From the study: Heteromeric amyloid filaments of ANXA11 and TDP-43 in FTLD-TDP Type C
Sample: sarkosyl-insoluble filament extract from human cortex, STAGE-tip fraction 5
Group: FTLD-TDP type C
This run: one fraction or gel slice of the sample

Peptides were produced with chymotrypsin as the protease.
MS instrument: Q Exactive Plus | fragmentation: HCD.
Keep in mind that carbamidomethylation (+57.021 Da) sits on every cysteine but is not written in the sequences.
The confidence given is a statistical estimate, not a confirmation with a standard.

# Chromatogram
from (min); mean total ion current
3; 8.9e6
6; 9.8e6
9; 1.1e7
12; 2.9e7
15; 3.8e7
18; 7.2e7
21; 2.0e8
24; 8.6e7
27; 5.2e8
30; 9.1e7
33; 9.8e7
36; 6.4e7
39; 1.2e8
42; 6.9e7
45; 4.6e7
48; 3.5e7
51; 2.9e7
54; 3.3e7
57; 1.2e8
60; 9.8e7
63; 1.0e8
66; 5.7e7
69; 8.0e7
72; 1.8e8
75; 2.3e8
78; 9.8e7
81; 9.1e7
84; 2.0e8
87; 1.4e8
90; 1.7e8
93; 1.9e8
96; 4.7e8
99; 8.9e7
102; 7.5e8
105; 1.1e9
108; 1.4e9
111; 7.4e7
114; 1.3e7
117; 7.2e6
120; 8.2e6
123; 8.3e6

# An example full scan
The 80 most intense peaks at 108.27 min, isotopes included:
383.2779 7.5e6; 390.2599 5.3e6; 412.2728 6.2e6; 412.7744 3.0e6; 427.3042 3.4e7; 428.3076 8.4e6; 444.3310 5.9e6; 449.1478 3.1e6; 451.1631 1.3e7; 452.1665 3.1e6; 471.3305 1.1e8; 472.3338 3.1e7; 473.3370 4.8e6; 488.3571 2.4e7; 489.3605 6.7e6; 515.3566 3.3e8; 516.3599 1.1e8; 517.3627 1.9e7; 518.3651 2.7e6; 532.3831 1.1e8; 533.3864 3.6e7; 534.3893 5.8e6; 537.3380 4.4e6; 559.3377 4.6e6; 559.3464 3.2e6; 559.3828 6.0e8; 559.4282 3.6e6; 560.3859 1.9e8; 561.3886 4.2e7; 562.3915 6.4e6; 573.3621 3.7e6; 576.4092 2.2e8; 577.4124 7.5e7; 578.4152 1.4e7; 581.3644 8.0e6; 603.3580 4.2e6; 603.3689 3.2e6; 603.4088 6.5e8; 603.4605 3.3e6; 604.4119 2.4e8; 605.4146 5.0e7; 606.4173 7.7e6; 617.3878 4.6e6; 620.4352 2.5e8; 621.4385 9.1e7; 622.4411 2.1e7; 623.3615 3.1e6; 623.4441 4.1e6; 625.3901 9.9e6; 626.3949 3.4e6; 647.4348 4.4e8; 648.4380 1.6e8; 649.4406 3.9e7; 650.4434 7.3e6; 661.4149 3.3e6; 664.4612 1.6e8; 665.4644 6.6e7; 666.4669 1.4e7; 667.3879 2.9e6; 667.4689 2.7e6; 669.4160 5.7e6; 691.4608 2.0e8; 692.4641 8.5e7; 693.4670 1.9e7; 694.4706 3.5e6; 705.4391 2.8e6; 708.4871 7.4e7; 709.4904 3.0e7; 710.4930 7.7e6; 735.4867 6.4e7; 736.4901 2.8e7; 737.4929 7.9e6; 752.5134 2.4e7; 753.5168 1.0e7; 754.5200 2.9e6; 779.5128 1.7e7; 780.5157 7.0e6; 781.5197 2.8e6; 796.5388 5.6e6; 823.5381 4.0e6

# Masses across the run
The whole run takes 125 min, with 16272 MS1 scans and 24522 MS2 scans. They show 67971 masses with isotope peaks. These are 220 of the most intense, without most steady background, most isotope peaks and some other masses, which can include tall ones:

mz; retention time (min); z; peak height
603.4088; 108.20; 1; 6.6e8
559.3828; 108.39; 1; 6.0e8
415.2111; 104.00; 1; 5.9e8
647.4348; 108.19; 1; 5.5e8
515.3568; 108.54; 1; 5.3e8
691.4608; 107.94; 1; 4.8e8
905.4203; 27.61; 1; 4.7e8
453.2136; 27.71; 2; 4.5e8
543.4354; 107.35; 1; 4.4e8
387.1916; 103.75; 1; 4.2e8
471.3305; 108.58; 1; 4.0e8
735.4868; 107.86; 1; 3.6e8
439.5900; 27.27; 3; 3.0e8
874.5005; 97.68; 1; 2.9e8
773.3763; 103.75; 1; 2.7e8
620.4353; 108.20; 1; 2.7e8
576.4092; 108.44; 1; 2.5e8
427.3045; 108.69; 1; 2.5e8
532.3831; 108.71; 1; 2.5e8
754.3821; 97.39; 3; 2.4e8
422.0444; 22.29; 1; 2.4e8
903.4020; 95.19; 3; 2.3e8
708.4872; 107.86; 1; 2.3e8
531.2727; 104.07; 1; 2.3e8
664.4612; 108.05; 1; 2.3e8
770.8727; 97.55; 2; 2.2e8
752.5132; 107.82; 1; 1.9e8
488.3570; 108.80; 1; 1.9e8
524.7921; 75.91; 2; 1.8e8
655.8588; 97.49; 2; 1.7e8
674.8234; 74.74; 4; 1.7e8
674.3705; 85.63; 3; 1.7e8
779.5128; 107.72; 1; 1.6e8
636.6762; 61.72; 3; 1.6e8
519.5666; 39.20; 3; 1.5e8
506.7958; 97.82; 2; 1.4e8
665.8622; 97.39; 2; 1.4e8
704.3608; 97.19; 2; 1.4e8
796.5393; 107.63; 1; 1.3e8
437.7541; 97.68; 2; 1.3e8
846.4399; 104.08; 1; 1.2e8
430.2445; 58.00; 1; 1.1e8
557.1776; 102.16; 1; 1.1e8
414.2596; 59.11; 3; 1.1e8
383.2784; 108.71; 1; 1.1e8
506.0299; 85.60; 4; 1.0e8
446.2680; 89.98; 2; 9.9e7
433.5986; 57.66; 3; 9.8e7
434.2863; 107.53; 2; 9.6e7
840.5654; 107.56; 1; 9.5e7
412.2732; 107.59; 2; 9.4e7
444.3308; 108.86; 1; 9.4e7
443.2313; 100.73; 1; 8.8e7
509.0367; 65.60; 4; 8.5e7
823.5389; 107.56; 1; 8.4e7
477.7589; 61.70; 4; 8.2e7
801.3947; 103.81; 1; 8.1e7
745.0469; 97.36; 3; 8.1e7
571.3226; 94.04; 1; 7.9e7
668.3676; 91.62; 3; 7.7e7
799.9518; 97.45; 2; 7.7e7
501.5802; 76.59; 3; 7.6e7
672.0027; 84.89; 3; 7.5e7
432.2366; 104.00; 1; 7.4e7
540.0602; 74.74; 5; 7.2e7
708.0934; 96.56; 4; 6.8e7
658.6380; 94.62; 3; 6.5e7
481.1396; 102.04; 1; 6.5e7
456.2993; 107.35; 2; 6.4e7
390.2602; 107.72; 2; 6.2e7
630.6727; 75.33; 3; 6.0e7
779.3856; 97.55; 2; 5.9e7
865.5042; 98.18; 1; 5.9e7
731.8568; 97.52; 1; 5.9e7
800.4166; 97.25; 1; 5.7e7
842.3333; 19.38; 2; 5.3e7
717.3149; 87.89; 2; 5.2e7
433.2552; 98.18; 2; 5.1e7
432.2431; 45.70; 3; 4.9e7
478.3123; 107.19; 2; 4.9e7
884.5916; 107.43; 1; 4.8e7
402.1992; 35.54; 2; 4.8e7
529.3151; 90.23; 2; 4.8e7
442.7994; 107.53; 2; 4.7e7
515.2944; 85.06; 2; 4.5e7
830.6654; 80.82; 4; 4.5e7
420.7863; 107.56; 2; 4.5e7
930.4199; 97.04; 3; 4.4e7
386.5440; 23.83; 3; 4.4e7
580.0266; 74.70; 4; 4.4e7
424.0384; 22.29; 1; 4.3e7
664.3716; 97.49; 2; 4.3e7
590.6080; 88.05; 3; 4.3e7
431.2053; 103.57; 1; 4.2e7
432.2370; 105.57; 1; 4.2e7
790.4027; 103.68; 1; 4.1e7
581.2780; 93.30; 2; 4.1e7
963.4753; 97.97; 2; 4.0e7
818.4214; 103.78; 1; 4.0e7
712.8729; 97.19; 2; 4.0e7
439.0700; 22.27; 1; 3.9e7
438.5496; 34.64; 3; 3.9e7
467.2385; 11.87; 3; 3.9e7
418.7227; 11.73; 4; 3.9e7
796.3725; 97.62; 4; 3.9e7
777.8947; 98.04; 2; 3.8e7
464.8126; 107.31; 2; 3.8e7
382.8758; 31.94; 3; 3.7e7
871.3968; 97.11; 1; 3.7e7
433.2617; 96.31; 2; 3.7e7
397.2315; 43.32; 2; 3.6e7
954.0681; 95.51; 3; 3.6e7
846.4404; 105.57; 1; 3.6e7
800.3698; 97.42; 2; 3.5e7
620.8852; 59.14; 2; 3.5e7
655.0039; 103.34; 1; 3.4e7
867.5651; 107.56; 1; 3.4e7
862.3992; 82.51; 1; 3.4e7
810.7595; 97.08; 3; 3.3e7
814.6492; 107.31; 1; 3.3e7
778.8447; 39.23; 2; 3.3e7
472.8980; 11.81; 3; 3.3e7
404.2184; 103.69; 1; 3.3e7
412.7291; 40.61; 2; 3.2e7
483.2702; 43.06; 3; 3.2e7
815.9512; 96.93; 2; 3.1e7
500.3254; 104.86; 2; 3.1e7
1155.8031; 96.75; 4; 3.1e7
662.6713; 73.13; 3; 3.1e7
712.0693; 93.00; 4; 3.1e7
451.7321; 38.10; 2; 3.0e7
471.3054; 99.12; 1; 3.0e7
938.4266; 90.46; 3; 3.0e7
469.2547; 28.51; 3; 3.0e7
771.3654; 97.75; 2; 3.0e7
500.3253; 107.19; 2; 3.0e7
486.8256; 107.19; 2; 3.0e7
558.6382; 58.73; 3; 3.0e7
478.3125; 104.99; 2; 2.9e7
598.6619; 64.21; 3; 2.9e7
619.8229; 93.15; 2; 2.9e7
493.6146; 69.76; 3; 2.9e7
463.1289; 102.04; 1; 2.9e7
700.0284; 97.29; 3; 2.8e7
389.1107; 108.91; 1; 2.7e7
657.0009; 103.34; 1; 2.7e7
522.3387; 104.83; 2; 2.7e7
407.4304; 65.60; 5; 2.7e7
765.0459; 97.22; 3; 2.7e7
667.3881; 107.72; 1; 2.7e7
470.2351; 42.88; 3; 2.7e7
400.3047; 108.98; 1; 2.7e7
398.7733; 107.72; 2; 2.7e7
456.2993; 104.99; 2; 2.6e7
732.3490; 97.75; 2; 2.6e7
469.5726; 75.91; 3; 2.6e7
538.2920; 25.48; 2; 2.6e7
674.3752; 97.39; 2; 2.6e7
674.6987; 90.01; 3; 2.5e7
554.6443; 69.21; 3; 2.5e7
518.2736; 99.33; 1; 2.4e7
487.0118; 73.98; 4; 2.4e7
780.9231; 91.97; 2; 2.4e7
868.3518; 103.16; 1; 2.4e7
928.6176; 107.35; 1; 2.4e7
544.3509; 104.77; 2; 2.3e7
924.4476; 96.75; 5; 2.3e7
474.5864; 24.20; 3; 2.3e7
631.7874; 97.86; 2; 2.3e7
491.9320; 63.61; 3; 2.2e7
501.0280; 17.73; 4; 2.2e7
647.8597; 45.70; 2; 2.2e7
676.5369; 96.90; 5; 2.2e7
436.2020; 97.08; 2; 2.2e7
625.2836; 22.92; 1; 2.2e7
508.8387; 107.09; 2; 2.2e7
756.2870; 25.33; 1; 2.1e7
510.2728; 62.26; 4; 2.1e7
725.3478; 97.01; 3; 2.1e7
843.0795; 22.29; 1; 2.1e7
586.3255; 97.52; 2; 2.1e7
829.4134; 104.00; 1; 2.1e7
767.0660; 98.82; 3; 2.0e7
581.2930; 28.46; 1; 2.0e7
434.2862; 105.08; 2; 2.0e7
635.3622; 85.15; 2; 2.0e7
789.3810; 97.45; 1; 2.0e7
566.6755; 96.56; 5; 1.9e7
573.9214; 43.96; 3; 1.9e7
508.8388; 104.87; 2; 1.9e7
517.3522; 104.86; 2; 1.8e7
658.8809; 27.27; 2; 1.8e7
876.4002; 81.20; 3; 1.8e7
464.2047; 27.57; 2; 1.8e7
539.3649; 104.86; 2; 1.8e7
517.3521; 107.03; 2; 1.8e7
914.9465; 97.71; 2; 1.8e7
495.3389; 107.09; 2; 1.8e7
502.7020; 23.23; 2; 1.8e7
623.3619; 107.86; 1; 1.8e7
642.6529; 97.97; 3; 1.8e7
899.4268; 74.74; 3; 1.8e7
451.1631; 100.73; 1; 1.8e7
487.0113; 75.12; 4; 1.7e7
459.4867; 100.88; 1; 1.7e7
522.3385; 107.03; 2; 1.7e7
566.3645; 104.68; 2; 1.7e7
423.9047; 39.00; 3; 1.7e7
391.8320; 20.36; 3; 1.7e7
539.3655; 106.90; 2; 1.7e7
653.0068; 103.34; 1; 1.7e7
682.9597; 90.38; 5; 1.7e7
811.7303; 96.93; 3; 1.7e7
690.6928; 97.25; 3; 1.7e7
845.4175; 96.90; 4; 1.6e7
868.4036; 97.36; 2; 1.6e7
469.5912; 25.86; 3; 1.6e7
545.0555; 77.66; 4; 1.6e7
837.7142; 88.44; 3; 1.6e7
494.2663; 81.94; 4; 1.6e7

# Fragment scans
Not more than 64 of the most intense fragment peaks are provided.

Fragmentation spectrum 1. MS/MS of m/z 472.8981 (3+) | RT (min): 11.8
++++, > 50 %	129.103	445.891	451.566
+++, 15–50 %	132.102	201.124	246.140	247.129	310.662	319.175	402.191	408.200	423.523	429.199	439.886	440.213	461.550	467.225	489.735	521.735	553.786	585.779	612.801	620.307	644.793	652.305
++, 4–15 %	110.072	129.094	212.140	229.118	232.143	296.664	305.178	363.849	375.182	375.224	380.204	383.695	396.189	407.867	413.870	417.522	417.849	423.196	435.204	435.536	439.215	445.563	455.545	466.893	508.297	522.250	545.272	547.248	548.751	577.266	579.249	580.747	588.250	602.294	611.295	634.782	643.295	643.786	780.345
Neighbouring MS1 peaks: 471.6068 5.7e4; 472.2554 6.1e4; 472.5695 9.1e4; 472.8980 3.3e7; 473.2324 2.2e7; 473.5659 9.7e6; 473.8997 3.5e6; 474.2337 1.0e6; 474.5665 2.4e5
Sequence: KKNHEEEM(+15.99)KDL (near certain, 99%)
Source protein: Keratin, type I cytoskeletal 10 (KRT10, P13645) (or a close relative), a common contaminant
Peak annotations: 110.072 immonium H; 129.103 b2(2+); 132.102 y1; 229.118 y2-H2O; 246.140 b4-NH3(2+); 247.129 y2; 310.662 b5-NH3(2+); 319.175 b5(2+); 375.182 b6-NH3(2+); 375.224 y3; 380.204 internal-KNH; 383.695 b6(2+); 439.215 b7-H2O(2+); 451.566 precursor-CH4SO(3+); 466.893 precursor-H2O(3+); 467.225 precursor-NH3(3+); 508.297 b4; 521.735 b8(2+); 548.751 y9-CH4SO(2+); 577.266 b9-NH3(2+); 580.747 y9(2+); 585.779 b9(2+); 620.307 b5-NH3; 634.782 b10-NH3(2+); 643.295 b10(2+); 644.793 y10(2+); 780.345 y6

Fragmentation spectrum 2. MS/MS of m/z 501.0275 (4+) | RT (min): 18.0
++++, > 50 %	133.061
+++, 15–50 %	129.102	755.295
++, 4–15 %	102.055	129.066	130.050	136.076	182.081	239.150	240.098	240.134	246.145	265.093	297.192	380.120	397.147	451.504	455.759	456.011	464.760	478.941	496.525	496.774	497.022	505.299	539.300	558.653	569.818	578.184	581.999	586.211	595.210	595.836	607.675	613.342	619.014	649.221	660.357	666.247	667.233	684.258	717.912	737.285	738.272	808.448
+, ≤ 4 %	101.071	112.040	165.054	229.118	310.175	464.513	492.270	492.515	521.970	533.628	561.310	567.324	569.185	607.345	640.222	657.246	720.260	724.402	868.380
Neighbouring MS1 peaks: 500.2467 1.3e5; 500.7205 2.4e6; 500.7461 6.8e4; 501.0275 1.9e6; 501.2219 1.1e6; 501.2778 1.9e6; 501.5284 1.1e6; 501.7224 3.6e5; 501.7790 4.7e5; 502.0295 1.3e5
Sequence: (+42.01)-SQKPAKEGPRLSKNQKY (near certain, 99%)
Source protein: Myelin-associated oligodendrocyte basic protein (MOBP, Q13875)
Peak annotations: 101.071 immonium Q; 102.055 a1; 130.050 b1; 136.076 immonium Y; 182.081 y1; 240.098 b2-H2O; 297.192 internal-KPA; 310.175 y2; 496.525 precursor-H2O(4+); 496.774 precursor-NH3(4+); 497.022 precursor-NH3(4+) isotope; 539.300 y14(3+); 561.310 b10(2+); 567.324 y9(2+); 581.999 y15(3+); 595.836 y10(2+); 607.345 b16(3+); 607.675 b16(3+) isotope; 660.357 y11(2+); 724.402 y12(2+); 808.448 y14(2+)

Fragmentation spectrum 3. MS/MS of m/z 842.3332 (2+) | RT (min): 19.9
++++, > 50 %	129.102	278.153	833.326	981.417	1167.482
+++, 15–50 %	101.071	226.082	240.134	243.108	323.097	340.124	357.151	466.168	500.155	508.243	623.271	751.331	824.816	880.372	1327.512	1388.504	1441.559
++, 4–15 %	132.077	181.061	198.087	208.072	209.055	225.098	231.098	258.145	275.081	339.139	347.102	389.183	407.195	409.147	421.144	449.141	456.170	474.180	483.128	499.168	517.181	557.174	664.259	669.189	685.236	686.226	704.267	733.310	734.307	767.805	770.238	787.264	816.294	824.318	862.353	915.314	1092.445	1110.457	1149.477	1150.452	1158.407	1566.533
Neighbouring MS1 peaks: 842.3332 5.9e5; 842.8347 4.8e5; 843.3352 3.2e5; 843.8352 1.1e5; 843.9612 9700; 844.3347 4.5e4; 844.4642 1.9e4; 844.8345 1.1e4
Sequence: QNNCGETEQDTEKM (near certain, 99%)
Source protein: Endonuclease domain-containing 1 protein (ENDOD1, O94919)
Peak annotations: 101.071 a1; 225.098 b2-H2O; 226.082 b2-NH3; 231.098 internal-ET; 240.134 internal-EK-H2O; 243.108 b2; 258.145 internal-EK; 275.081 internal-NC; 278.153 y2; 339.139 b3-H2O; 340.124 b3-NH3; 347.102 internal-CGE; 357.151 b3; 389.183 y3-H2O; 407.195 y3; 474.180 internal-TEQD; 499.168 b4-H2O; 500.155 b4-NH3; 508.243 y4; 517.181 b4; 557.174 b5-NH3; 623.271 y5; 664.259 y11(2+); 685.236 b6-H2O; 686.226 b6-NH3; 734.307 y6-NH3; 751.331 y6; 767.805 b13(2+); 787.264 b7-NH3; 833.326 precursor-H2O(2+); 862.353 y7-H2O; 880.372 y7; 981.417 y8; 1092.445 y9-H2O; 1110.457 y9; 1149.477 y10-H2O; 1150.452 y10-NH3; 1158.407 b10-H2O; 1167.482 y10; 1327.512 y11; 1388.504 b12-H2O; 1441.559 y12

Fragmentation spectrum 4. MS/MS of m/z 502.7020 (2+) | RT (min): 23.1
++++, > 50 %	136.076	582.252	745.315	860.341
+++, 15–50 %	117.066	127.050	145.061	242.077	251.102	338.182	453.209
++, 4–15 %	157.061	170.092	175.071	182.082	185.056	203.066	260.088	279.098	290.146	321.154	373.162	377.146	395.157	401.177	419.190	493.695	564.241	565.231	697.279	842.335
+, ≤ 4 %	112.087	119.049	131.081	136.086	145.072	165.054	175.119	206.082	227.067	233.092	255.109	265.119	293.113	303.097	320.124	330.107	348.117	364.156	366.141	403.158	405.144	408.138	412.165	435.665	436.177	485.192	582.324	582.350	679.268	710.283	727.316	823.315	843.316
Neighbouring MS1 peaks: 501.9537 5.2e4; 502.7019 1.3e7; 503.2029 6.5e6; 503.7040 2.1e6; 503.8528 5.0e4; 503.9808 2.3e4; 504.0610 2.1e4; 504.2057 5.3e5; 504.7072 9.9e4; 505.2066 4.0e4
Sequence: GSDYEDRY (near certain, 99%)
Source protein: Major prion protein (PRNP, P04156)
Peak annotations: 112.087 immonium R-NH3; 117.066 a2; 127.050 b2-H2O; 136.076 immonium Y; 145.061 b2; 175.071 internal-SD-CO; 182.082 y1; 185.056 internal-SD-H2O; 203.066 internal-SD; 242.077 b3-H2O; 251.102 internal-DY-CO; 260.088 b3; 265.119 internal-YE-CO; 279.098 internal-DY; 293.113 internal-YE; 321.154 y2-NH3; 338.182 y2; 364.156 y5-H2O(2+); 373.162 y5(2+); 401.177 internal-EDR; 403.158 b7-H2O(2+); 405.144 b4-H2O; 408.138 internal-DYE; 412.165 b7(2+); 453.209 y3; 493.695 precursor-H2O(2+); 564.241 y4-H2O; 565.231 y4-NH3; 582.252 y4; 745.315 y5; 823.315 b7; 842.335 y6-H2O; 843.316 y6-NH3; 860.341 y6

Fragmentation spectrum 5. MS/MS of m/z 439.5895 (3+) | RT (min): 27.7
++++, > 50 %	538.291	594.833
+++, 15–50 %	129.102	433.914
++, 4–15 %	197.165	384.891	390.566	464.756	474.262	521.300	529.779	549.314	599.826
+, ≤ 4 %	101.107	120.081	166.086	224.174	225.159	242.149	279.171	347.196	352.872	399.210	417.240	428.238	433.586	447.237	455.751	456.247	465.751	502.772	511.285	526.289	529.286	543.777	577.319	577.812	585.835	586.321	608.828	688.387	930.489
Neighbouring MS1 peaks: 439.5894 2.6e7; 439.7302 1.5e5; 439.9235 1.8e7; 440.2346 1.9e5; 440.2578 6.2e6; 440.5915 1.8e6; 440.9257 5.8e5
Sequence: KLQNQRGGRIF (near certain, 99%)
Source protein: Ferritin heavy chain (FTH1, P02794)
Peak annotations: 101.107 a1; 120.081 immonium F; 166.086 y1; 224.174 b2-H2O; 225.159 b2-NH3; 242.149 internal-LQ; 279.171 y2; 399.210 internal-NQR; 417.240 y7(2+); 433.586 precursor-H2O(3+); 433.914 precursor-NH3(3+); 465.751 y8-NH3(2+); 474.262 y8(2+); 511.285 b9-NH3(2+); 529.779 y9-NH3(2+); 538.291 y9(2+); 549.314 y5; 586.321 y10-NH3(2+); 594.833 y10(2+); 688.387 y6-NH3; 930.489 y8-NH3

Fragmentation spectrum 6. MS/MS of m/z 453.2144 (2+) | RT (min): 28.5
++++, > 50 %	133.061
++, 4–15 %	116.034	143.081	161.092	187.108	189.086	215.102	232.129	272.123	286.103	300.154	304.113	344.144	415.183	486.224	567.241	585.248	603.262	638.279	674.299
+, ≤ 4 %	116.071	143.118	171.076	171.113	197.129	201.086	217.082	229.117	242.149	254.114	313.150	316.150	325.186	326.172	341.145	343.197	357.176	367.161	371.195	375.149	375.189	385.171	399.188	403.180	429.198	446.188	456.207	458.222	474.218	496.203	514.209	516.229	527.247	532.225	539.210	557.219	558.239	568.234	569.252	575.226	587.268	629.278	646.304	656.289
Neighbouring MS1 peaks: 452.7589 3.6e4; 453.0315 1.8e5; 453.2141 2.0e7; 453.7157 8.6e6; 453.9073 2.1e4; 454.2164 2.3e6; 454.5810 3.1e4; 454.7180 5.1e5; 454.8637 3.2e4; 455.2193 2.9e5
Sequence: STDVEAAVN (near certain, 99%)
Source protein: Ferritin light chain (FTL, P02792)
Peak annotations: 116.034 y1-NH3; 133.061 y1; 143.081 internal-AA; 143.118 internal-AV-CO; 161.092 a2; 171.076 b2-H2O; 171.113 internal-AV; 189.086 b2; 201.086 internal-EA; 215.102 y2-NH3; 217.082 internal-TD; 229.117 internal-VE; 232.129 y2; 242.149 internal-AAV; 254.114 internal-EAA-H2O; 272.123 internal-EAA; 286.103 b3-H2O; 300.154 internal-VEA; 304.113 b3; 316.150 internal-TDV; 344.144 internal-DVE; 357.176 y4-NH3; 371.195 internal-VEAA; 375.189 a4; 385.171 b4-H2O; 403.180 b4; 415.183 internal-DVEA; 514.209 b5-H2O; 532.225 b5; 585.248 b6-H2O; 603.262 b6; 646.304 a7; 656.289 b7-H2O; 674.299 b7

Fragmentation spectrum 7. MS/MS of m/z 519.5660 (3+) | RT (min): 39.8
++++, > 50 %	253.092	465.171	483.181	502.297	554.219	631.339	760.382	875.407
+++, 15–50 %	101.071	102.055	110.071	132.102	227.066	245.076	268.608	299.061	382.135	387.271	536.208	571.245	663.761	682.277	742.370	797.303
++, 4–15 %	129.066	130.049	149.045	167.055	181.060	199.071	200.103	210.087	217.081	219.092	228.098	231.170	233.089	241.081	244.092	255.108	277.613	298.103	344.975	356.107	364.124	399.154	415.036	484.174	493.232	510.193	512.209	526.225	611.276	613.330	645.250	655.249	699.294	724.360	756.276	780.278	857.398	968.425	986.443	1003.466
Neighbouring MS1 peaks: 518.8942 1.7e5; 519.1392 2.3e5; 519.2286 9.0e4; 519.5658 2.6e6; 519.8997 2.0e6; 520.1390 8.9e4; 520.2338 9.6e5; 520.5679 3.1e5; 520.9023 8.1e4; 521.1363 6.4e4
Sequence: HDETAQDEEDRVL (near certain, 99%)
Source protein: Pleckstrin homology domain-containing family B member 1 (PLEKHB1, Q9UF11)
Peak annotations: 101.071 immonium Q; 102.055 immonium E; 110.071 immonium H; 132.102 y1; 200.103 internal-AQ; 217.081 internal-DE-CO; 227.066 internal-DE-H2O; 231.170 y2; 233.089 b4-H2O(2+); 244.092 internal-QD; 245.076 internal-DE; 253.092 b2; 268.608 b5-H2O(2+); 277.613 b5(2+); 364.124 b3-H2O; 382.135 b3; 387.271 y3; 399.154 b7(2+); 465.171 b4-H2O; 483.181 b4; 493.232 y8-H2O(2+); 502.297 y4; 526.225 a5; 536.208 b5-H2O; 554.219 b5; 613.330 y5-H2O; 631.339 y5; 655.249 b11-NH3(2+); 663.761 b11(2+); 682.277 b6; 742.370 y6-H2O; 760.382 y6; 780.278 b7-NH3; 797.303 b7; 857.398 y7-H2O; 875.407 y7; 986.443 y8-NH3; 1003.466 y8

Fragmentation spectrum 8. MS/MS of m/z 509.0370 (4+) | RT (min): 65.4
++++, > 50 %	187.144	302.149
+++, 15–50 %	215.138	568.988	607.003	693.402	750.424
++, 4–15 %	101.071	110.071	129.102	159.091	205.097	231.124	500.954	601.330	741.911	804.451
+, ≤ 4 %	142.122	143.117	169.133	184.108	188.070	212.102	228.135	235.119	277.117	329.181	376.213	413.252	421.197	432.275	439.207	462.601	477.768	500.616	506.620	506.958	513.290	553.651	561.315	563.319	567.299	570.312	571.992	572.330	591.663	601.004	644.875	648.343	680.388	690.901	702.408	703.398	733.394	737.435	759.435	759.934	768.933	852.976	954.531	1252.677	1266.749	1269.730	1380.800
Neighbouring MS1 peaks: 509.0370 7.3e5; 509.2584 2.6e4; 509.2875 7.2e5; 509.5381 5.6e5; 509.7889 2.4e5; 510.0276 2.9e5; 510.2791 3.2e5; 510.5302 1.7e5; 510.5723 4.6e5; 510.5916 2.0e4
Sequence: TINPAKRITASEALKHPW (very likely, 90%) or TINPSKRITAAEALKHPW (long shot, 5%)
Source protein: Calcium/calmodulin-dependent protein kinase type II subunit delta (CAMK2D, Q13557)
Peak annotations, assuming the first: 110.071 immonium H; 159.091 immonium W; 184.108 internal-NP-CO; 187.144 a2; 205.097 y1; 212.102 internal-NP; 215.138 b2; 228.135 internal-IN; 235.119 internal-HP; 302.149 y2; 329.181 b3; 376.213 y6(2+); 421.197 y3-H2O; 439.207 y3; 567.299 y4; 568.988 y15(3+); 607.003 y16(3+); 680.388 y5; 759.934 y13-H2O(2+); 768.933 y13(2+); 804.451 y14(2+); 852.976 y15(2+)

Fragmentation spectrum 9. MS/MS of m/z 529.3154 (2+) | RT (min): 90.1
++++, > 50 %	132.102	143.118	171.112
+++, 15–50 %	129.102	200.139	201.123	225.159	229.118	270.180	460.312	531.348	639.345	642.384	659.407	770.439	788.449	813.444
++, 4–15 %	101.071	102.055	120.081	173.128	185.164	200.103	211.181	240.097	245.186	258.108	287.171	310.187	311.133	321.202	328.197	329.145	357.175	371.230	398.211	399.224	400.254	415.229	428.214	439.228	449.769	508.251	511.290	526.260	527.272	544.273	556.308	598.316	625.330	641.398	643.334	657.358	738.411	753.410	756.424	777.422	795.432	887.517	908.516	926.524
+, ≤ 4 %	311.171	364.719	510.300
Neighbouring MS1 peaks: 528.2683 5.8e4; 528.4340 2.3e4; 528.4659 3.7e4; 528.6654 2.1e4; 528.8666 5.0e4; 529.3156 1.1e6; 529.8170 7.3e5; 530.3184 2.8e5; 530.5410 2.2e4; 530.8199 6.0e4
Sequence: GLVEQAKSLL (near certain, 99%)
Source protein: Calcium/calmodulin-dependent protein kinase type II subunit beta (CAMK2B, Q13554)
Peak annotations: 101.071 immonium Q; 102.055 immonium E; 132.102 y1; 143.118 a2; 171.112 b2; 173.128 internal-SL-CO; 200.103 internal-QA; 200.139 internal-AK; 201.123 internal-SL; 229.118 internal-VE; 240.097 internal-EQ-H2O; 245.186 y2; 258.108 internal-EQ; 270.180 b3; 287.171 internal-AKS; 311.133 internal-EQA-H2O; 321.202 y6-H2O(2+); 328.197 internal-QAK; 329.145 internal-EQA; 357.175 internal-VEQ; 371.230 a4; 399.224 b4; 400.254 internal-AKSL; 415.229 internal-QAKS; 428.214 internal-VEQA; 460.312 y4; 531.348 y5; 598.316 b6; 641.398 y6-H2O; 642.384 y6-NH3; 659.407 y6; 770.439 y7-H2O; 788.449 y7; 795.432 b8-H2O; 813.444 b8; 887.517 y8; 908.516 b9-H2O; 926.524 b9

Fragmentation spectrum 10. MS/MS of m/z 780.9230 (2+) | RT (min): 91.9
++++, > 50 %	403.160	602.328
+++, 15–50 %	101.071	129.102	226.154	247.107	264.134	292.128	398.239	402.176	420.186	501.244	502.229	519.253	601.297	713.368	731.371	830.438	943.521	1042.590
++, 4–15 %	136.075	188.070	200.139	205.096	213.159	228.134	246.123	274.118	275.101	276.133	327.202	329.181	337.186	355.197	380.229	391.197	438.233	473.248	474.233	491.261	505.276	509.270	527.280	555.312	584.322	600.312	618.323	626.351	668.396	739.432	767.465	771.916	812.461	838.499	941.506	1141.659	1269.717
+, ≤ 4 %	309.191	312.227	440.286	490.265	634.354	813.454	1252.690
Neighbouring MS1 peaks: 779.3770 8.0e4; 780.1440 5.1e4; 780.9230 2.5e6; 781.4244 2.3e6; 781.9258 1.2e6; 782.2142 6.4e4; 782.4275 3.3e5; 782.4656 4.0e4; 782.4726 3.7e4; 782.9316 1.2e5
Sequence: QYQVVLVEPKTAW (near certain, 99%)
Source protein: 2',3'-cyclic-nucleotide 3'-phosphodiesterase (CNP, P09543)
Peak annotations: 101.071 a1; 136.075 immonium Y; 200.139 internal-QV-CO; 205.096 y1; 213.159 internal-VL; 226.154 internal-PK; 228.134 internal-QV; 264.134 a2; 274.118 b2-H2O; 275.101 b2-NH3; 276.133 y2; 292.128 b2; 312.227 internal-VVL; 327.202 internal-QVV; 337.186 internal-EPK-H2O; 355.197 internal-EPK; 391.197 internal-YQV; 398.239 internal-PKTA; 402.176 b3-H2O; 403.160 b3-NH3; 420.186 b3; 440.286 internal-QVVL; 490.265 internal-YQVV; 491.261 a4; 501.244 b4-H2O; 502.229 b4-NH3; 505.276 y4; 519.253 b4; 584.322 y5-H2O; 600.312 b5-H2O; 601.297 b5-NH3; 602.328 y5; 618.323 b5; 626.351 y11-H2O(2+); 634.354 b11-H2O(2+); 731.371 y6; 771.916 precursor-H2O(2+); 812.461 b7-H2O; 813.454 b7-NH3; 830.438 y7; 941.506 b8-H2O; 943.521 y8; 1042.590 y9; 1141.659 y10; 1252.690 y11-NH3; 1269.717 y11

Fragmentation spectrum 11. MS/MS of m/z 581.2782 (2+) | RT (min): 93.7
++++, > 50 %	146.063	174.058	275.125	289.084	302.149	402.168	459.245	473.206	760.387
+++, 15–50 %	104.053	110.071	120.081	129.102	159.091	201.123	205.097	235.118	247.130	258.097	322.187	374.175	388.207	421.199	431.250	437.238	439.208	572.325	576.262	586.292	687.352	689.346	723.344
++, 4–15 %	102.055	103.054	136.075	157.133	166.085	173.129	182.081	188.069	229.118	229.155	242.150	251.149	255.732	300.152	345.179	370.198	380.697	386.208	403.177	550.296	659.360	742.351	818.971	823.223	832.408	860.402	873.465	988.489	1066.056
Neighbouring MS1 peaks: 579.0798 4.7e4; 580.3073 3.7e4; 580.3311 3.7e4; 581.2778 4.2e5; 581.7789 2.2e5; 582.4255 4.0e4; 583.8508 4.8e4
Sequence: (+42.01)-MDIAIHHPW (near certain, 99%)
Source protein: Alpha-crystallin B chain (CRYAB, P02511)
Peak annotations: 104.053 immonium M; 110.071 immonium H; 146.063 a1; 159.091 immonium W; 174.058 b1; 201.123 internal-DI-CO; 205.097 y1; 229.118 internal-DI; 235.118 internal-HP; 247.130 internal-HH-CO; 251.149 internal-IH; 275.125 internal-HH; 289.084 b2; 300.152 internal-DIA; 302.149 y2; 322.187 internal-AIH; 345.179 y5(2+); 374.175 a3; 380.697 y6(2+); 388.207 internal-IHH; 402.168 b3; 421.199 y3-H2O; 437.238 y7(2+); 439.208 y3; 459.245 internal-AIHH; 473.206 b4; 576.262 y4; 586.292 b5; 689.346 y5; 723.344 b6; 760.387 y6; 832.408 a7; 860.402 b7; 873.465 y7; 988.489 y8

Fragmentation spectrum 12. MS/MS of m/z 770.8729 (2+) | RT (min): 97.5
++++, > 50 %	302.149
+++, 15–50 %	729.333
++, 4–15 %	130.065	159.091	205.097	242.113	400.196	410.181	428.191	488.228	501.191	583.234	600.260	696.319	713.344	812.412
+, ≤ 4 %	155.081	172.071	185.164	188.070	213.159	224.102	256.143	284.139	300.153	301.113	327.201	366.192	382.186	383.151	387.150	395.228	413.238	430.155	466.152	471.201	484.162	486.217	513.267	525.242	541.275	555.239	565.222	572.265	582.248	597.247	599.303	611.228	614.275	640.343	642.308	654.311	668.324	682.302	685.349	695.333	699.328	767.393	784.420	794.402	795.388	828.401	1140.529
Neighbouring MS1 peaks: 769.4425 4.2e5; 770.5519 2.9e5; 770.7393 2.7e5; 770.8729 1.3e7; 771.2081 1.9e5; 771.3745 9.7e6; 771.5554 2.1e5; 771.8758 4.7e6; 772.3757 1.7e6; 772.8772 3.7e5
Sequence: IVNGEEAVPGSWPW (near certain, 99%)
Source protein: Chymotrypsinogen A (P00766, Bos taurus), a common contaminant
Peak annotations: 155.081 internal-PG; 159.091 immonium W; 172.071 internal-NG; 185.164 a2; 205.097 y1; 213.159 b2; 224.102 internal-PGS-H2O; 242.113 internal-PGS; 284.139 y2-H2O; 300.153 internal-EAV; 301.113 internal-NGE; 302.149 y2; 327.201 b3; 387.150 internal-GEEA; 428.191 internal-PGSW; 430.155 internal-NGEE; 488.228 y3; 513.267 b5; 525.242 internal-PGSWP; 614.275 y5-H2O; 642.308 b6; 685.349 a7; 695.333 b7-H2O; 696.319 b7-NH3; 713.344 b7; 729.333 y6; 784.420 a8; 794.402 b8-H2O; 795.388 b8-NH3; 812.412 b8; 828.401 y7

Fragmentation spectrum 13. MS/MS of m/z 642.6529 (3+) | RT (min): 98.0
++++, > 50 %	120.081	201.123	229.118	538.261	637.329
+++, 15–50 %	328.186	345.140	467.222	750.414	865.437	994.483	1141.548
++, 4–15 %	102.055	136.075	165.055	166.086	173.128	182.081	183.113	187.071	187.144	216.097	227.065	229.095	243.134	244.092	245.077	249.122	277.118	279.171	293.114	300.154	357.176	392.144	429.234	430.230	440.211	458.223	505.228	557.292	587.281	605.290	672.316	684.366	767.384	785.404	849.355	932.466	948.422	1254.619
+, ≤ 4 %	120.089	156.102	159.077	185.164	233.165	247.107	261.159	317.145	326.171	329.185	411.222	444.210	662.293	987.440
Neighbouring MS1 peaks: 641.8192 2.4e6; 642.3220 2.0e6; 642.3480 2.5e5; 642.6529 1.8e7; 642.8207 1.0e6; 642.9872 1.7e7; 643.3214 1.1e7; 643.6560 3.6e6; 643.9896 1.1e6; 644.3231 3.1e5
Sequence: DLVTGGELFEDIVAREY (near certain, 99%)
Source protein: Calcium/calmodulin-dependent protein kinase type II subunit alpha (CAMK2A, Q9UQM7) (or a close relative)
Peak annotations: 102.055 immonium E; 120.081 immonium F; 136.075 immonium Y; 159.077 internal-TG; 182.081 y1; 187.071 internal-GE; 201.123 a2; 216.097 internal-TGG; 227.065 internal-ED-H2O; 229.118 b2; 233.165 internal-LF-CO; 243.134 internal-EL; 244.092 internal-GGE; 245.077 internal-ED; 249.122 internal-FE-CO; 261.159 internal-LF; 277.118 internal-FE; 293.114 y2-H2O; 300.154 internal-GEL; 328.186 b3; 345.140 internal-TGGE; 357.176 internal-GGEL; 392.144 internal-FED; 411.222 b4-H2O; 429.234 b4; 467.222 y3; 505.228 internal-LFED; 538.261 y4; 637.329 y5; 672.316 b7; 750.414 y6; 767.384 b8-H2O; 785.404 b8; 865.437 y7; 932.466 b9; 994.483 y8; 1141.548 y9; 1254.619 y10

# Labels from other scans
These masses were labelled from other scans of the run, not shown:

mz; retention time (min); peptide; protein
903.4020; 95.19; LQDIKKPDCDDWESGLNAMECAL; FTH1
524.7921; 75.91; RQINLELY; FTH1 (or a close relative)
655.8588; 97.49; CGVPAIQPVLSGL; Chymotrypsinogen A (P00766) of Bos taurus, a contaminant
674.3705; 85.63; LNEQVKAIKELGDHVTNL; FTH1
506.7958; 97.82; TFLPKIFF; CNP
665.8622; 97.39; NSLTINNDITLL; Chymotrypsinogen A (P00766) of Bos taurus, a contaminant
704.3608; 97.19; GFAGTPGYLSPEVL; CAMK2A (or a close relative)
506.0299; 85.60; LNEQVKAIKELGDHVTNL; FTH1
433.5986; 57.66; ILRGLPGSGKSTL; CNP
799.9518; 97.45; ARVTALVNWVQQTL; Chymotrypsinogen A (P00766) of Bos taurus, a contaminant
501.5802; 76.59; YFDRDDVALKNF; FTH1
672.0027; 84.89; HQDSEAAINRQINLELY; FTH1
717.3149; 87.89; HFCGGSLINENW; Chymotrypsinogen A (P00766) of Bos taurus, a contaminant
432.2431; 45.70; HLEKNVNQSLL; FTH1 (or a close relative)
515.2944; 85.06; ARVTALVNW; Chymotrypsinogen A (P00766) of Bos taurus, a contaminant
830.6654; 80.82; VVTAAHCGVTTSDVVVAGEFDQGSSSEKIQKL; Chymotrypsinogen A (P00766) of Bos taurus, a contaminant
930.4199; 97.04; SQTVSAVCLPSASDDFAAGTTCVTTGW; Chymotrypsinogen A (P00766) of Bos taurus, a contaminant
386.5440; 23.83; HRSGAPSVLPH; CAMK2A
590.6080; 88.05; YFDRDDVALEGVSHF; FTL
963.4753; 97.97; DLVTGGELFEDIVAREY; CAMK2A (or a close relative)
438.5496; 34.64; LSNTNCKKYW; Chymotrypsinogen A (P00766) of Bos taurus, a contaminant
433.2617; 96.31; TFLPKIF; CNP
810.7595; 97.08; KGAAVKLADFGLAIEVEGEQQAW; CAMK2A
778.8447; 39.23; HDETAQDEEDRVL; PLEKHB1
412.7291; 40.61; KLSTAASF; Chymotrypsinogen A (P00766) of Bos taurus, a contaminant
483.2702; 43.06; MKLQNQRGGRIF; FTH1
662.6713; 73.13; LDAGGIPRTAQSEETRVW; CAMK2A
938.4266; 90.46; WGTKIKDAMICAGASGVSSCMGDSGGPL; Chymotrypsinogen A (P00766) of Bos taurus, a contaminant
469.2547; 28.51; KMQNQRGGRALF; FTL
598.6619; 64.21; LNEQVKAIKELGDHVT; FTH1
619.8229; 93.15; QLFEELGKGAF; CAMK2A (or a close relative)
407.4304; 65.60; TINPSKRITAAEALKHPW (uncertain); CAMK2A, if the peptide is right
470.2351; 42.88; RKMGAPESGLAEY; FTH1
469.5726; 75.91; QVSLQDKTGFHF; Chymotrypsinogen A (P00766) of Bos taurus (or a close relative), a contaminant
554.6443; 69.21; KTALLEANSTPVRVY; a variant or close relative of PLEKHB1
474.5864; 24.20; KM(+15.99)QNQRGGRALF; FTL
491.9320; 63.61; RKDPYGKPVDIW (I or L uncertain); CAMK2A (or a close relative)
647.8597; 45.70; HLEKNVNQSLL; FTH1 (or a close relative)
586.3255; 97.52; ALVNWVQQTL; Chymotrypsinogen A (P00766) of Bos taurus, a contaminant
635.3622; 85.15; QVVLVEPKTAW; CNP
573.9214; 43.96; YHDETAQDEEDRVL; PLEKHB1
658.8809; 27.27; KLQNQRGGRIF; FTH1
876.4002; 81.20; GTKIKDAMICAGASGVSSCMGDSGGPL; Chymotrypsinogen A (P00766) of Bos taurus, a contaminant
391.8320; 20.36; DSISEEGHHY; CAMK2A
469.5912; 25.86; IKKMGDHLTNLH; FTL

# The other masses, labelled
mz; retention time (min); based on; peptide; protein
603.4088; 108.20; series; probably an ethoxylated polymer, in a series with steps of C2H4O; -
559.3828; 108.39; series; probably an ethoxylated polymer, in a series with steps of C2H4O; -
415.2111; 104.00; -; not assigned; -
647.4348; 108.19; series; probably an ethoxylated polymer, in a series with steps of C2H4O; -
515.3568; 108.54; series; probably an ethoxylated polymer, in a series with steps of C2H4O; -
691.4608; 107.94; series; probably an ethoxylated polymer, in a series with steps of C2H4O; -
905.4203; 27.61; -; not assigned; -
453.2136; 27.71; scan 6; STDVEAAVN; FTL
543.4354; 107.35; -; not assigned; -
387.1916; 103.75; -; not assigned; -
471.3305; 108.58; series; probably an ethoxylated polymer, in a series with steps of C2H4O; -
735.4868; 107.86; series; probably an ethoxylated polymer, in a series with steps of C2H4O; -
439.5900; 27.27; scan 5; KLQNQRGGRIF; FTH1
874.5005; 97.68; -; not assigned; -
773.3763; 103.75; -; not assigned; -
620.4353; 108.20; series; probably an ethoxylated polymer, in a series with steps of C2H4O; -
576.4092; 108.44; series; probably an ethoxylated polymer, in a series with steps of C2H4O; -
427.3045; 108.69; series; probably an ethoxylated polymer, in a series with steps of C2H4O; -
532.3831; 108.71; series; probably an ethoxylated polymer, in a series with steps of C2H4O; -
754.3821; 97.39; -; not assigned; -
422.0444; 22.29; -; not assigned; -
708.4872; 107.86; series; probably an ethoxylated polymer, in a series with steps of C2H4O; -
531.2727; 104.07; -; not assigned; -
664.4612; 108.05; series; probably an ethoxylated polymer, in a series with steps of C2H4O; -
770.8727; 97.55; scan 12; IVNGEEAVPGSWPW; Chymotrypsinogen A (P00766) of Bos taurus, a contaminant
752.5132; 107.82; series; probably an ethoxylated polymer, in a series with steps of C2H4O; -
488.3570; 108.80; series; probably an ethoxylated polymer, in a series with steps of C2H4O; -
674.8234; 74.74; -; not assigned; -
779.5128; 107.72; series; probably an ethoxylated polymer, in a series with steps of C2H4O; -
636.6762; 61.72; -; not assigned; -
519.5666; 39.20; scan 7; HDETAQDEEDRVL; PLEKHB1
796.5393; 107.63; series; probably an ethoxylated polymer, in a series with steps of C2H4O; -
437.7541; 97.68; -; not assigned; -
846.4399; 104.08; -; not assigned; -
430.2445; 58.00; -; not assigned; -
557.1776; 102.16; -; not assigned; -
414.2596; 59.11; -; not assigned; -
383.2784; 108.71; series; probably an ethoxylated polymer, in a series with steps of C2H4O; -
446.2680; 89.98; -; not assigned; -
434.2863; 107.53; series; probably an ethoxylated polymer, in a series with steps of C2H4O; -
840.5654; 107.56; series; probably an ethoxylated polymer, in a series with steps of C2H4O; -
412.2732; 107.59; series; probably an ethoxylated polymer, in a series with steps of C2H4O; -
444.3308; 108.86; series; probably an ethoxylated polymer, in a series with steps of C2H4O; -
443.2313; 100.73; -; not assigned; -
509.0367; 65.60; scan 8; TINPAKRITASEALKHPW; CAMK2D
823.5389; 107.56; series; probably an ethoxylated polymer, in a series with steps of C2H4O; -
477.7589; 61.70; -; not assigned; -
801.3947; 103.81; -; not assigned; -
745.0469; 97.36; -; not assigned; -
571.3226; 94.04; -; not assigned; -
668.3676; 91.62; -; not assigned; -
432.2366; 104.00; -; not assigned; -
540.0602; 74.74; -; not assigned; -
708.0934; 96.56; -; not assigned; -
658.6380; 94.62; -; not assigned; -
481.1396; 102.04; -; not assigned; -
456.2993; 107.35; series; probably an ethoxylated polymer, in a series with steps of C2H4O; -
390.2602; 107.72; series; probably an ethoxylated polymer, in a series with steps of C2H4O; -
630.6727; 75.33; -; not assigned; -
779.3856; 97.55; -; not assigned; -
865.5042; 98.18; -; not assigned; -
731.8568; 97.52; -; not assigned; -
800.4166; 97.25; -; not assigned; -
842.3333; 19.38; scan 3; QNNCGETEQDTEKM; ENDOD1
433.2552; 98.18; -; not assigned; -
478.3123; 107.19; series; probably an ethoxylated polymer, in a series with steps of C2H4O; -
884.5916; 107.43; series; probably an ethoxylated polymer, in a series with steps of C2H4O; -
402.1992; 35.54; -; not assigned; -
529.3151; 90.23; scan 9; GLVEQAKSLL; CAMK2B
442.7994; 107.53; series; probably an ethoxylated polymer, in a series with steps of C2H4O; -
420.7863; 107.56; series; probably an ethoxylated polymer, in a series with steps of C2H4O; -
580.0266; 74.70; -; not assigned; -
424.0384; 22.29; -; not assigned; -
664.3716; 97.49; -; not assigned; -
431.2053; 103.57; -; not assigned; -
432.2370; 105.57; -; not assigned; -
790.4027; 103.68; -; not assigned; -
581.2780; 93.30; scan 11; (+42.01)-MDIAIHHPW; CRYAB
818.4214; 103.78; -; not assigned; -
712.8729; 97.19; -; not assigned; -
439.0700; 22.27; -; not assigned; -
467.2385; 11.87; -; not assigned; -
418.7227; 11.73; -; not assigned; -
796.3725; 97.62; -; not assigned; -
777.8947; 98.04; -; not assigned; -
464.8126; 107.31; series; probably an ethoxylated polymer, in a series with steps of C2H4O; -
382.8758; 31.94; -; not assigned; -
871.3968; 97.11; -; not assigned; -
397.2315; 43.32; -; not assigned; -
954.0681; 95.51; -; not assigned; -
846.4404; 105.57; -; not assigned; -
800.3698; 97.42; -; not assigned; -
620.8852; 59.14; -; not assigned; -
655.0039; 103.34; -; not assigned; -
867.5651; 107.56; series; probably an ethoxylated polymer, in a series with steps of C2H4O; -
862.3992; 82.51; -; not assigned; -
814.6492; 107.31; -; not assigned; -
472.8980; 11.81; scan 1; KKNHEEEM(+15.99)KDL; KRT10 (or a close relative), a contaminant
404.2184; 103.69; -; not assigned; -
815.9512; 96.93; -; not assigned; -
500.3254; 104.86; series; probably an ethoxylated polymer, in a series with steps of C2H4O; -
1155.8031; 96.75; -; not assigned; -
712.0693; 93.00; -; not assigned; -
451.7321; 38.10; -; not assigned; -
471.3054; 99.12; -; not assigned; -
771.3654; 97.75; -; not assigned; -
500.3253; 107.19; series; probably an ethoxylated polymer, in a series with steps of C2H4O; -
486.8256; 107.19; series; probably an ethoxylated polymer, in a series with steps of C2H4O; -
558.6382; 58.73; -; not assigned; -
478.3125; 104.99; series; probably an ethoxylated polymer, in a series with steps of C2H4O; -
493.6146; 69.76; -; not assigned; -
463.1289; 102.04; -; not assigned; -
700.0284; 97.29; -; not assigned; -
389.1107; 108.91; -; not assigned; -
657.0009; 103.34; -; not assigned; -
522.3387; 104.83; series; probably an ethoxylated polymer, in a series with steps of C2H4O; -
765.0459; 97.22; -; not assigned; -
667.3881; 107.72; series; probably an ethoxylated polymer, in a series with steps of C2H4O; -
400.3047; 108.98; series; probably an ethoxylated polymer, in a series with steps of C2H4O; -
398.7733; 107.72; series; probably an ethoxylated polymer, in a series with steps of C2H4O; -
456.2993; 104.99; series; probably an ethoxylated polymer, in a series with steps of C2H4O; -
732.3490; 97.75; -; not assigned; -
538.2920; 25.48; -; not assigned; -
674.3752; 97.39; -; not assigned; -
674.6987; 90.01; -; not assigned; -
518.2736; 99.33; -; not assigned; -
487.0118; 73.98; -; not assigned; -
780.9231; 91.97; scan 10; QYQVVLVEPKTAW; CNP
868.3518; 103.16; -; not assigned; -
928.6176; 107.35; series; probably an ethoxylated polymer, in a series with steps of C2H4O; -
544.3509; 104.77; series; probably an ethoxylated polymer, in a series with steps of C2H4O; -
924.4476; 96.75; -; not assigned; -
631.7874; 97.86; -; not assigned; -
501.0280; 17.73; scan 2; (+42.01)-SQKPAKEGPRLSKNQKY; MOBP
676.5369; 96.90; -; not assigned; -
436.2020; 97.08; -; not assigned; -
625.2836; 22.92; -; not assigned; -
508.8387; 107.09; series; probably an ethoxylated polymer, in a series with steps of C2H4O; -
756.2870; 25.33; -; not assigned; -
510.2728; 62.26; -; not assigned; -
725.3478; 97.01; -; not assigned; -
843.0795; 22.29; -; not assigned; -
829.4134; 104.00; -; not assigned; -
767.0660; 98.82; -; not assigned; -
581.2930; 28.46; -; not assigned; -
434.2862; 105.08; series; probably an ethoxylated polymer, in a series with steps of C2H4O; -
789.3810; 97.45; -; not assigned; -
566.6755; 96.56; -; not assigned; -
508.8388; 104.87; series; probably an ethoxylated polymer, in a series with steps of C2H4O; -
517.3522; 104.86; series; probably an ethoxylated polymer, in a series with steps of C2H4O; -
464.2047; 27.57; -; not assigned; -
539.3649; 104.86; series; probably an ethoxylated polymer, in a series with steps of C2H4O; -
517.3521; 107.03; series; probably an ethoxylated polymer, in a series with steps of C2H4O; -
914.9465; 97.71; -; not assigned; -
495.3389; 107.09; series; probably an ethoxylated polymer, in a series with steps of C2H4O; -
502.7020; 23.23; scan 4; GSDYEDRY; PRNP
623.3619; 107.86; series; probably an ethoxylated polymer, in a series with steps of C2H4O; -
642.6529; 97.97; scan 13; DLVTGGELFEDIVAREY; CAMK2A (or a close relative)
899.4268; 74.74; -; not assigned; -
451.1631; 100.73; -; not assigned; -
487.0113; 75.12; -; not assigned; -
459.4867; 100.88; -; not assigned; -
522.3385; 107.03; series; probably an ethoxylated polymer, in a series with steps of C2H4O; -
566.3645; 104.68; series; probably an ethoxylated polymer, in a series with steps of C2H4O; -
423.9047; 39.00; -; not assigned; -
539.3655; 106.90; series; probably an ethoxylated polymer, in a series with steps of C2H4O; -
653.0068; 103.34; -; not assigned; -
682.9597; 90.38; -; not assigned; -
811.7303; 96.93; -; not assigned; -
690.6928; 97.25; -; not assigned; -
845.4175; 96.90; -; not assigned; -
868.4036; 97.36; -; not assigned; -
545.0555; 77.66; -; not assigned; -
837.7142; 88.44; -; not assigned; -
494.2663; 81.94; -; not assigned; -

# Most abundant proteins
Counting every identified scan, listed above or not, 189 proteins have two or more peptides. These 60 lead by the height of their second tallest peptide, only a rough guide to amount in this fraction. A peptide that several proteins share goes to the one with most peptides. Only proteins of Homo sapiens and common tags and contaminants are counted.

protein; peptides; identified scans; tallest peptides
Ferritin heavy chain (FTH1, P02794); 46; 150; 3.0e8 2.3e8 1.8e8
Chymotrypsinogen A (P00766, Bos taurus), a common contaminant; 40; 76; 2.2e8 1.7e8 1.4e8
2',3'-cyclic-nucleotide 3'-phosphodiesterase (CNP, P09543); 55; 129; 1.4e8 9.8e7 3.7e7
Calcium/calmodulin-dependent protein kinase type II subunit alpha (CAMK2A, Q9UQM7); 75; 184; 1.4e8 5.2e7 4.4e7
Ferritin light chain (FTL, P02792); 28; 65; 4.5e8 4.3e7 3.0e7
Pleckstrin homology domain-containing family B member 1 (PLEKHB1, Q9UF11); 25; 86; 1.5e8 2.5e7 1.9e7
Myelin-associated oligodendrocyte basic protein (MOBP, Q13875); 23; 39; 2.2e7 1.6e7 1.5e7
Alpha-crystallin B chain (CRYAB, P02511); 13; 24; 4.1e7 1.6e7 1.1e7
Actin, cytoplasmic 1 (ACTB, P60709) (or a close relative); 26; 37; 1.3e7 1.1e7 6.1e6
Endonuclease domain-containing 1 protein (ENDOD1, O94919); 8; 27; 5.3e7 7.8e6 6.1e6
Claudin-11 (CLDN11, O75508); 6; 9; 1.2e7 6.7e6 1.7e6
Calcium/calmodulin-dependent protein kinase type II subunit beta (CAMK2B, Q13554); 34; 53; 4.8e7 6.6e6 5.0e6
Keratin, type I cytoskeletal 10 (KRT10, P13645), a common contaminant; 17; 25; 3.3e7 6.6e6 4.9e6
Myelin basic protein (MBP, P02686); 19; 71; 1.1e7 6.4e6 6.1e6
Guanine nucleotide-binding protein G(I)/G(S)/G(T) subunit beta-2 (GNB2, P62879); 13; 16; 7.6e6 5.0e6 3.5e6
Cofilin-1 (CFL1, P23528); 7; 8; 7.0e6 4.8e6 4.4e6
Myelin proteolipid protein (PLP1, P60201); 21; 29; 5.0e6 4.7e6 2.3e6
Destrin (DSTN, P60981); 4; 4; 4.7e6 4.4e6 7.7e4
Peptidyl-prolyl cis-trans isomerase A (PPIA, P62937); 6; 13; 5.2e6 4.1e6 2.3e6
ADP-ribosylation factor 4 (ARF4, P18085); 5; 5; 8.2e6 4.0e6 3.2e6
Hyaluronan and proteoglycan link protein 2 (HAPLN2, Q9GZV7); 7; 8; 4.3e6 3.8e6 5.6e5
Guanine nucleotide-binding protein G(i) subunit alpha-2 (GNAI2, P04899); 9; 14; 7.4e6 3.6e6 2.4e6
NAD-dependent protein deacetylase sirtuin-2 (SIRT2, Q8IXJ6); 8; 11; 3.7e6 3.5e6 1.7e6
Keratin, type II cytoskeletal 1 (KRT1, P04264), a common contaminant; 10; 13; 6.3e6 3.1e6 2.5e6
Major prion protein (PRNP, P04156); 8; 18; 1.8e7 3.0e6 9.8e5
Carbonyl reductase [NADPH] 1 (CBR1, P16152); 6; 6; 4.4e6 2.9e6 7.2e5
Tubulin beta-4A chain (TUBB4A, P04350) (or a close relative); 9; 14; 3.0e6 2.8e6 2.3e6
Ubiquitin-ribosomal protein eS31 fusion protein (RPS27A, P62979) (or a close relative); 7; 12; 9.3e6 2.5e6 1.9e6
Calcium/calmodulin-dependent protein kinase type II subunit gamma (CAMK2G, Q13555); 15; 34; 1.4e7 2.4e6 2.1e6
Cytosolic non-specific dipeptidase (CNDP2, Q96KP4); 9; 12; 6.8e6 2.3e6 6.3e5
ADP/ATP translocase 3 (SLC25A6, P12236); 8; 9; 2.7e6 2.3e6 5.3e5
Tubulin alpha-1A chain (TUBA1A, Q71U36) (or a close relative); 18; 22; 3.8e6 2.2e6 2.0e6
Elongation factor 1-alpha 1 (EEF1A1, P68104); 14; 17; 5.8e6 2.2e6 1.0e6
Creatine kinase B-type (CKB, P12277); 13; 17; 2.4e6 2.2e6 2.0e6
Heterogeneous nuclear ribonucleoproteins A2/B1 (HNRNPA2B1, P22626); 8; 15; 9.0e6 2.2e6 1.1e6
Heterogeneous nuclear ribonucleoprotein A1 (HNRNPA1, P09651) (or a close relative); 3; 3; 2.6e6 2.2e6 1.2e5
Fascin (FSCN1, Q16658); 10; 13; 3.6e6 2.1e6 1.8e6
TAR DNA-binding protein 43 (TARDBP, Q13148); 8; 8; 2.2e6 2.1e6 9.7e5
Isoform 6 of Calcium/calmodulin-dependent protein kinase type II subunit gamma (CAMK2G, Q13555-6) (or a close relative); 4; 4; 3.3e6 2.0e6 3.0e5
Dihydropyrimidinase-related protein 2 (DPYSL2, Q16555); 11; 14; 2.3e6 1.9e6 1.6e6
Heterogeneous nuclear ribonucleoprotein A3 (HNRNPA3, P51991); 4; 4; 2.7e6 1.8e6 4.6e5
Major vault protein (MVP, Q14764); 14; 18; 1.9e6 1.7e6 1.5e6
Guanine nucleotide-binding protein G(q) subunit alpha (GNAQ, P50148); 6; 7; 1.9e6 1.7e6 7.7e5
Calcium/calmodulin-dependent protein kinase type II subunit delta (CAMK2D, Q13557); 8; 9; 8.5e7 1.6e6 1.4e6
Peroxisomal multifunctional enzyme type 2 (HSD17B4, P51659); 16; 21; 5.5e6 1.5e6 1.5e6
Acyl-coenzyme A thioesterase 8 (ACOT8, O14734); 11; 11; 6.3e6 1.5e6 9.2e5
Rab GDP dissociation inhibitor alpha (GDI1, P31150); 7; 8; 1.8e6 1.5e6 9.5e5
Heat shock-related 70 kDa protein 2 (HSPA2, P54652); 13; 17; 1.4e7 1.4e6 1.3e6
Ribosome maturation protein SBDS (SBDS, Q9Y3A5); 5; 8; 1.9e6 1.4e6 1.3e6
Large ribosomal subunit protein uL30 (RPL7, P18124); 3; 4; 2.2e6 1.4e6 1.8e5
Glycogenin-2 (GYG2, O15488); 2; 2; 4.5e6 1.4e6
Glyceraldehyde-3-phosphate dehydrogenase (GAPDH, P04406); 14; 19; 1.3e6 1.3e6 1.3e6
Myelin-oligodendrocyte glycoprotein (MOG, Q16653); 3; 10; 2.4e6 1.3e6 4.1e5
Unconventional myosin-Id (MYO1D, O94832); 8; 8; 1.9e6 1.3e6 8.4e5
Keratin, type I cytoskeletal 9 (KRT9, P35527), a common contaminant; 6; 7; 3.5e6 1.3e6 5.4e5
Glycogenin-1 (GYG1, P46976); 4; 4; 1.3e6 1.3e6 6.4e5
Glutathione S-transferase kappa 1 (GSTK1, Q9Y2Q3); 10; 12; 2.2e6 1.1e6 1.0e6
Gelsolin (GSN, P06396); 8; 12; 1.4e7 1.1e6 4.3e5
Dihydropteridine reductase (QDPR, P09417); 6; 8; 1.4e6 1.1e6 8.6e5
Flotillin-1 (FLOT1, O75955); 4; 5; 1.1e6 1.1e6 7.9e5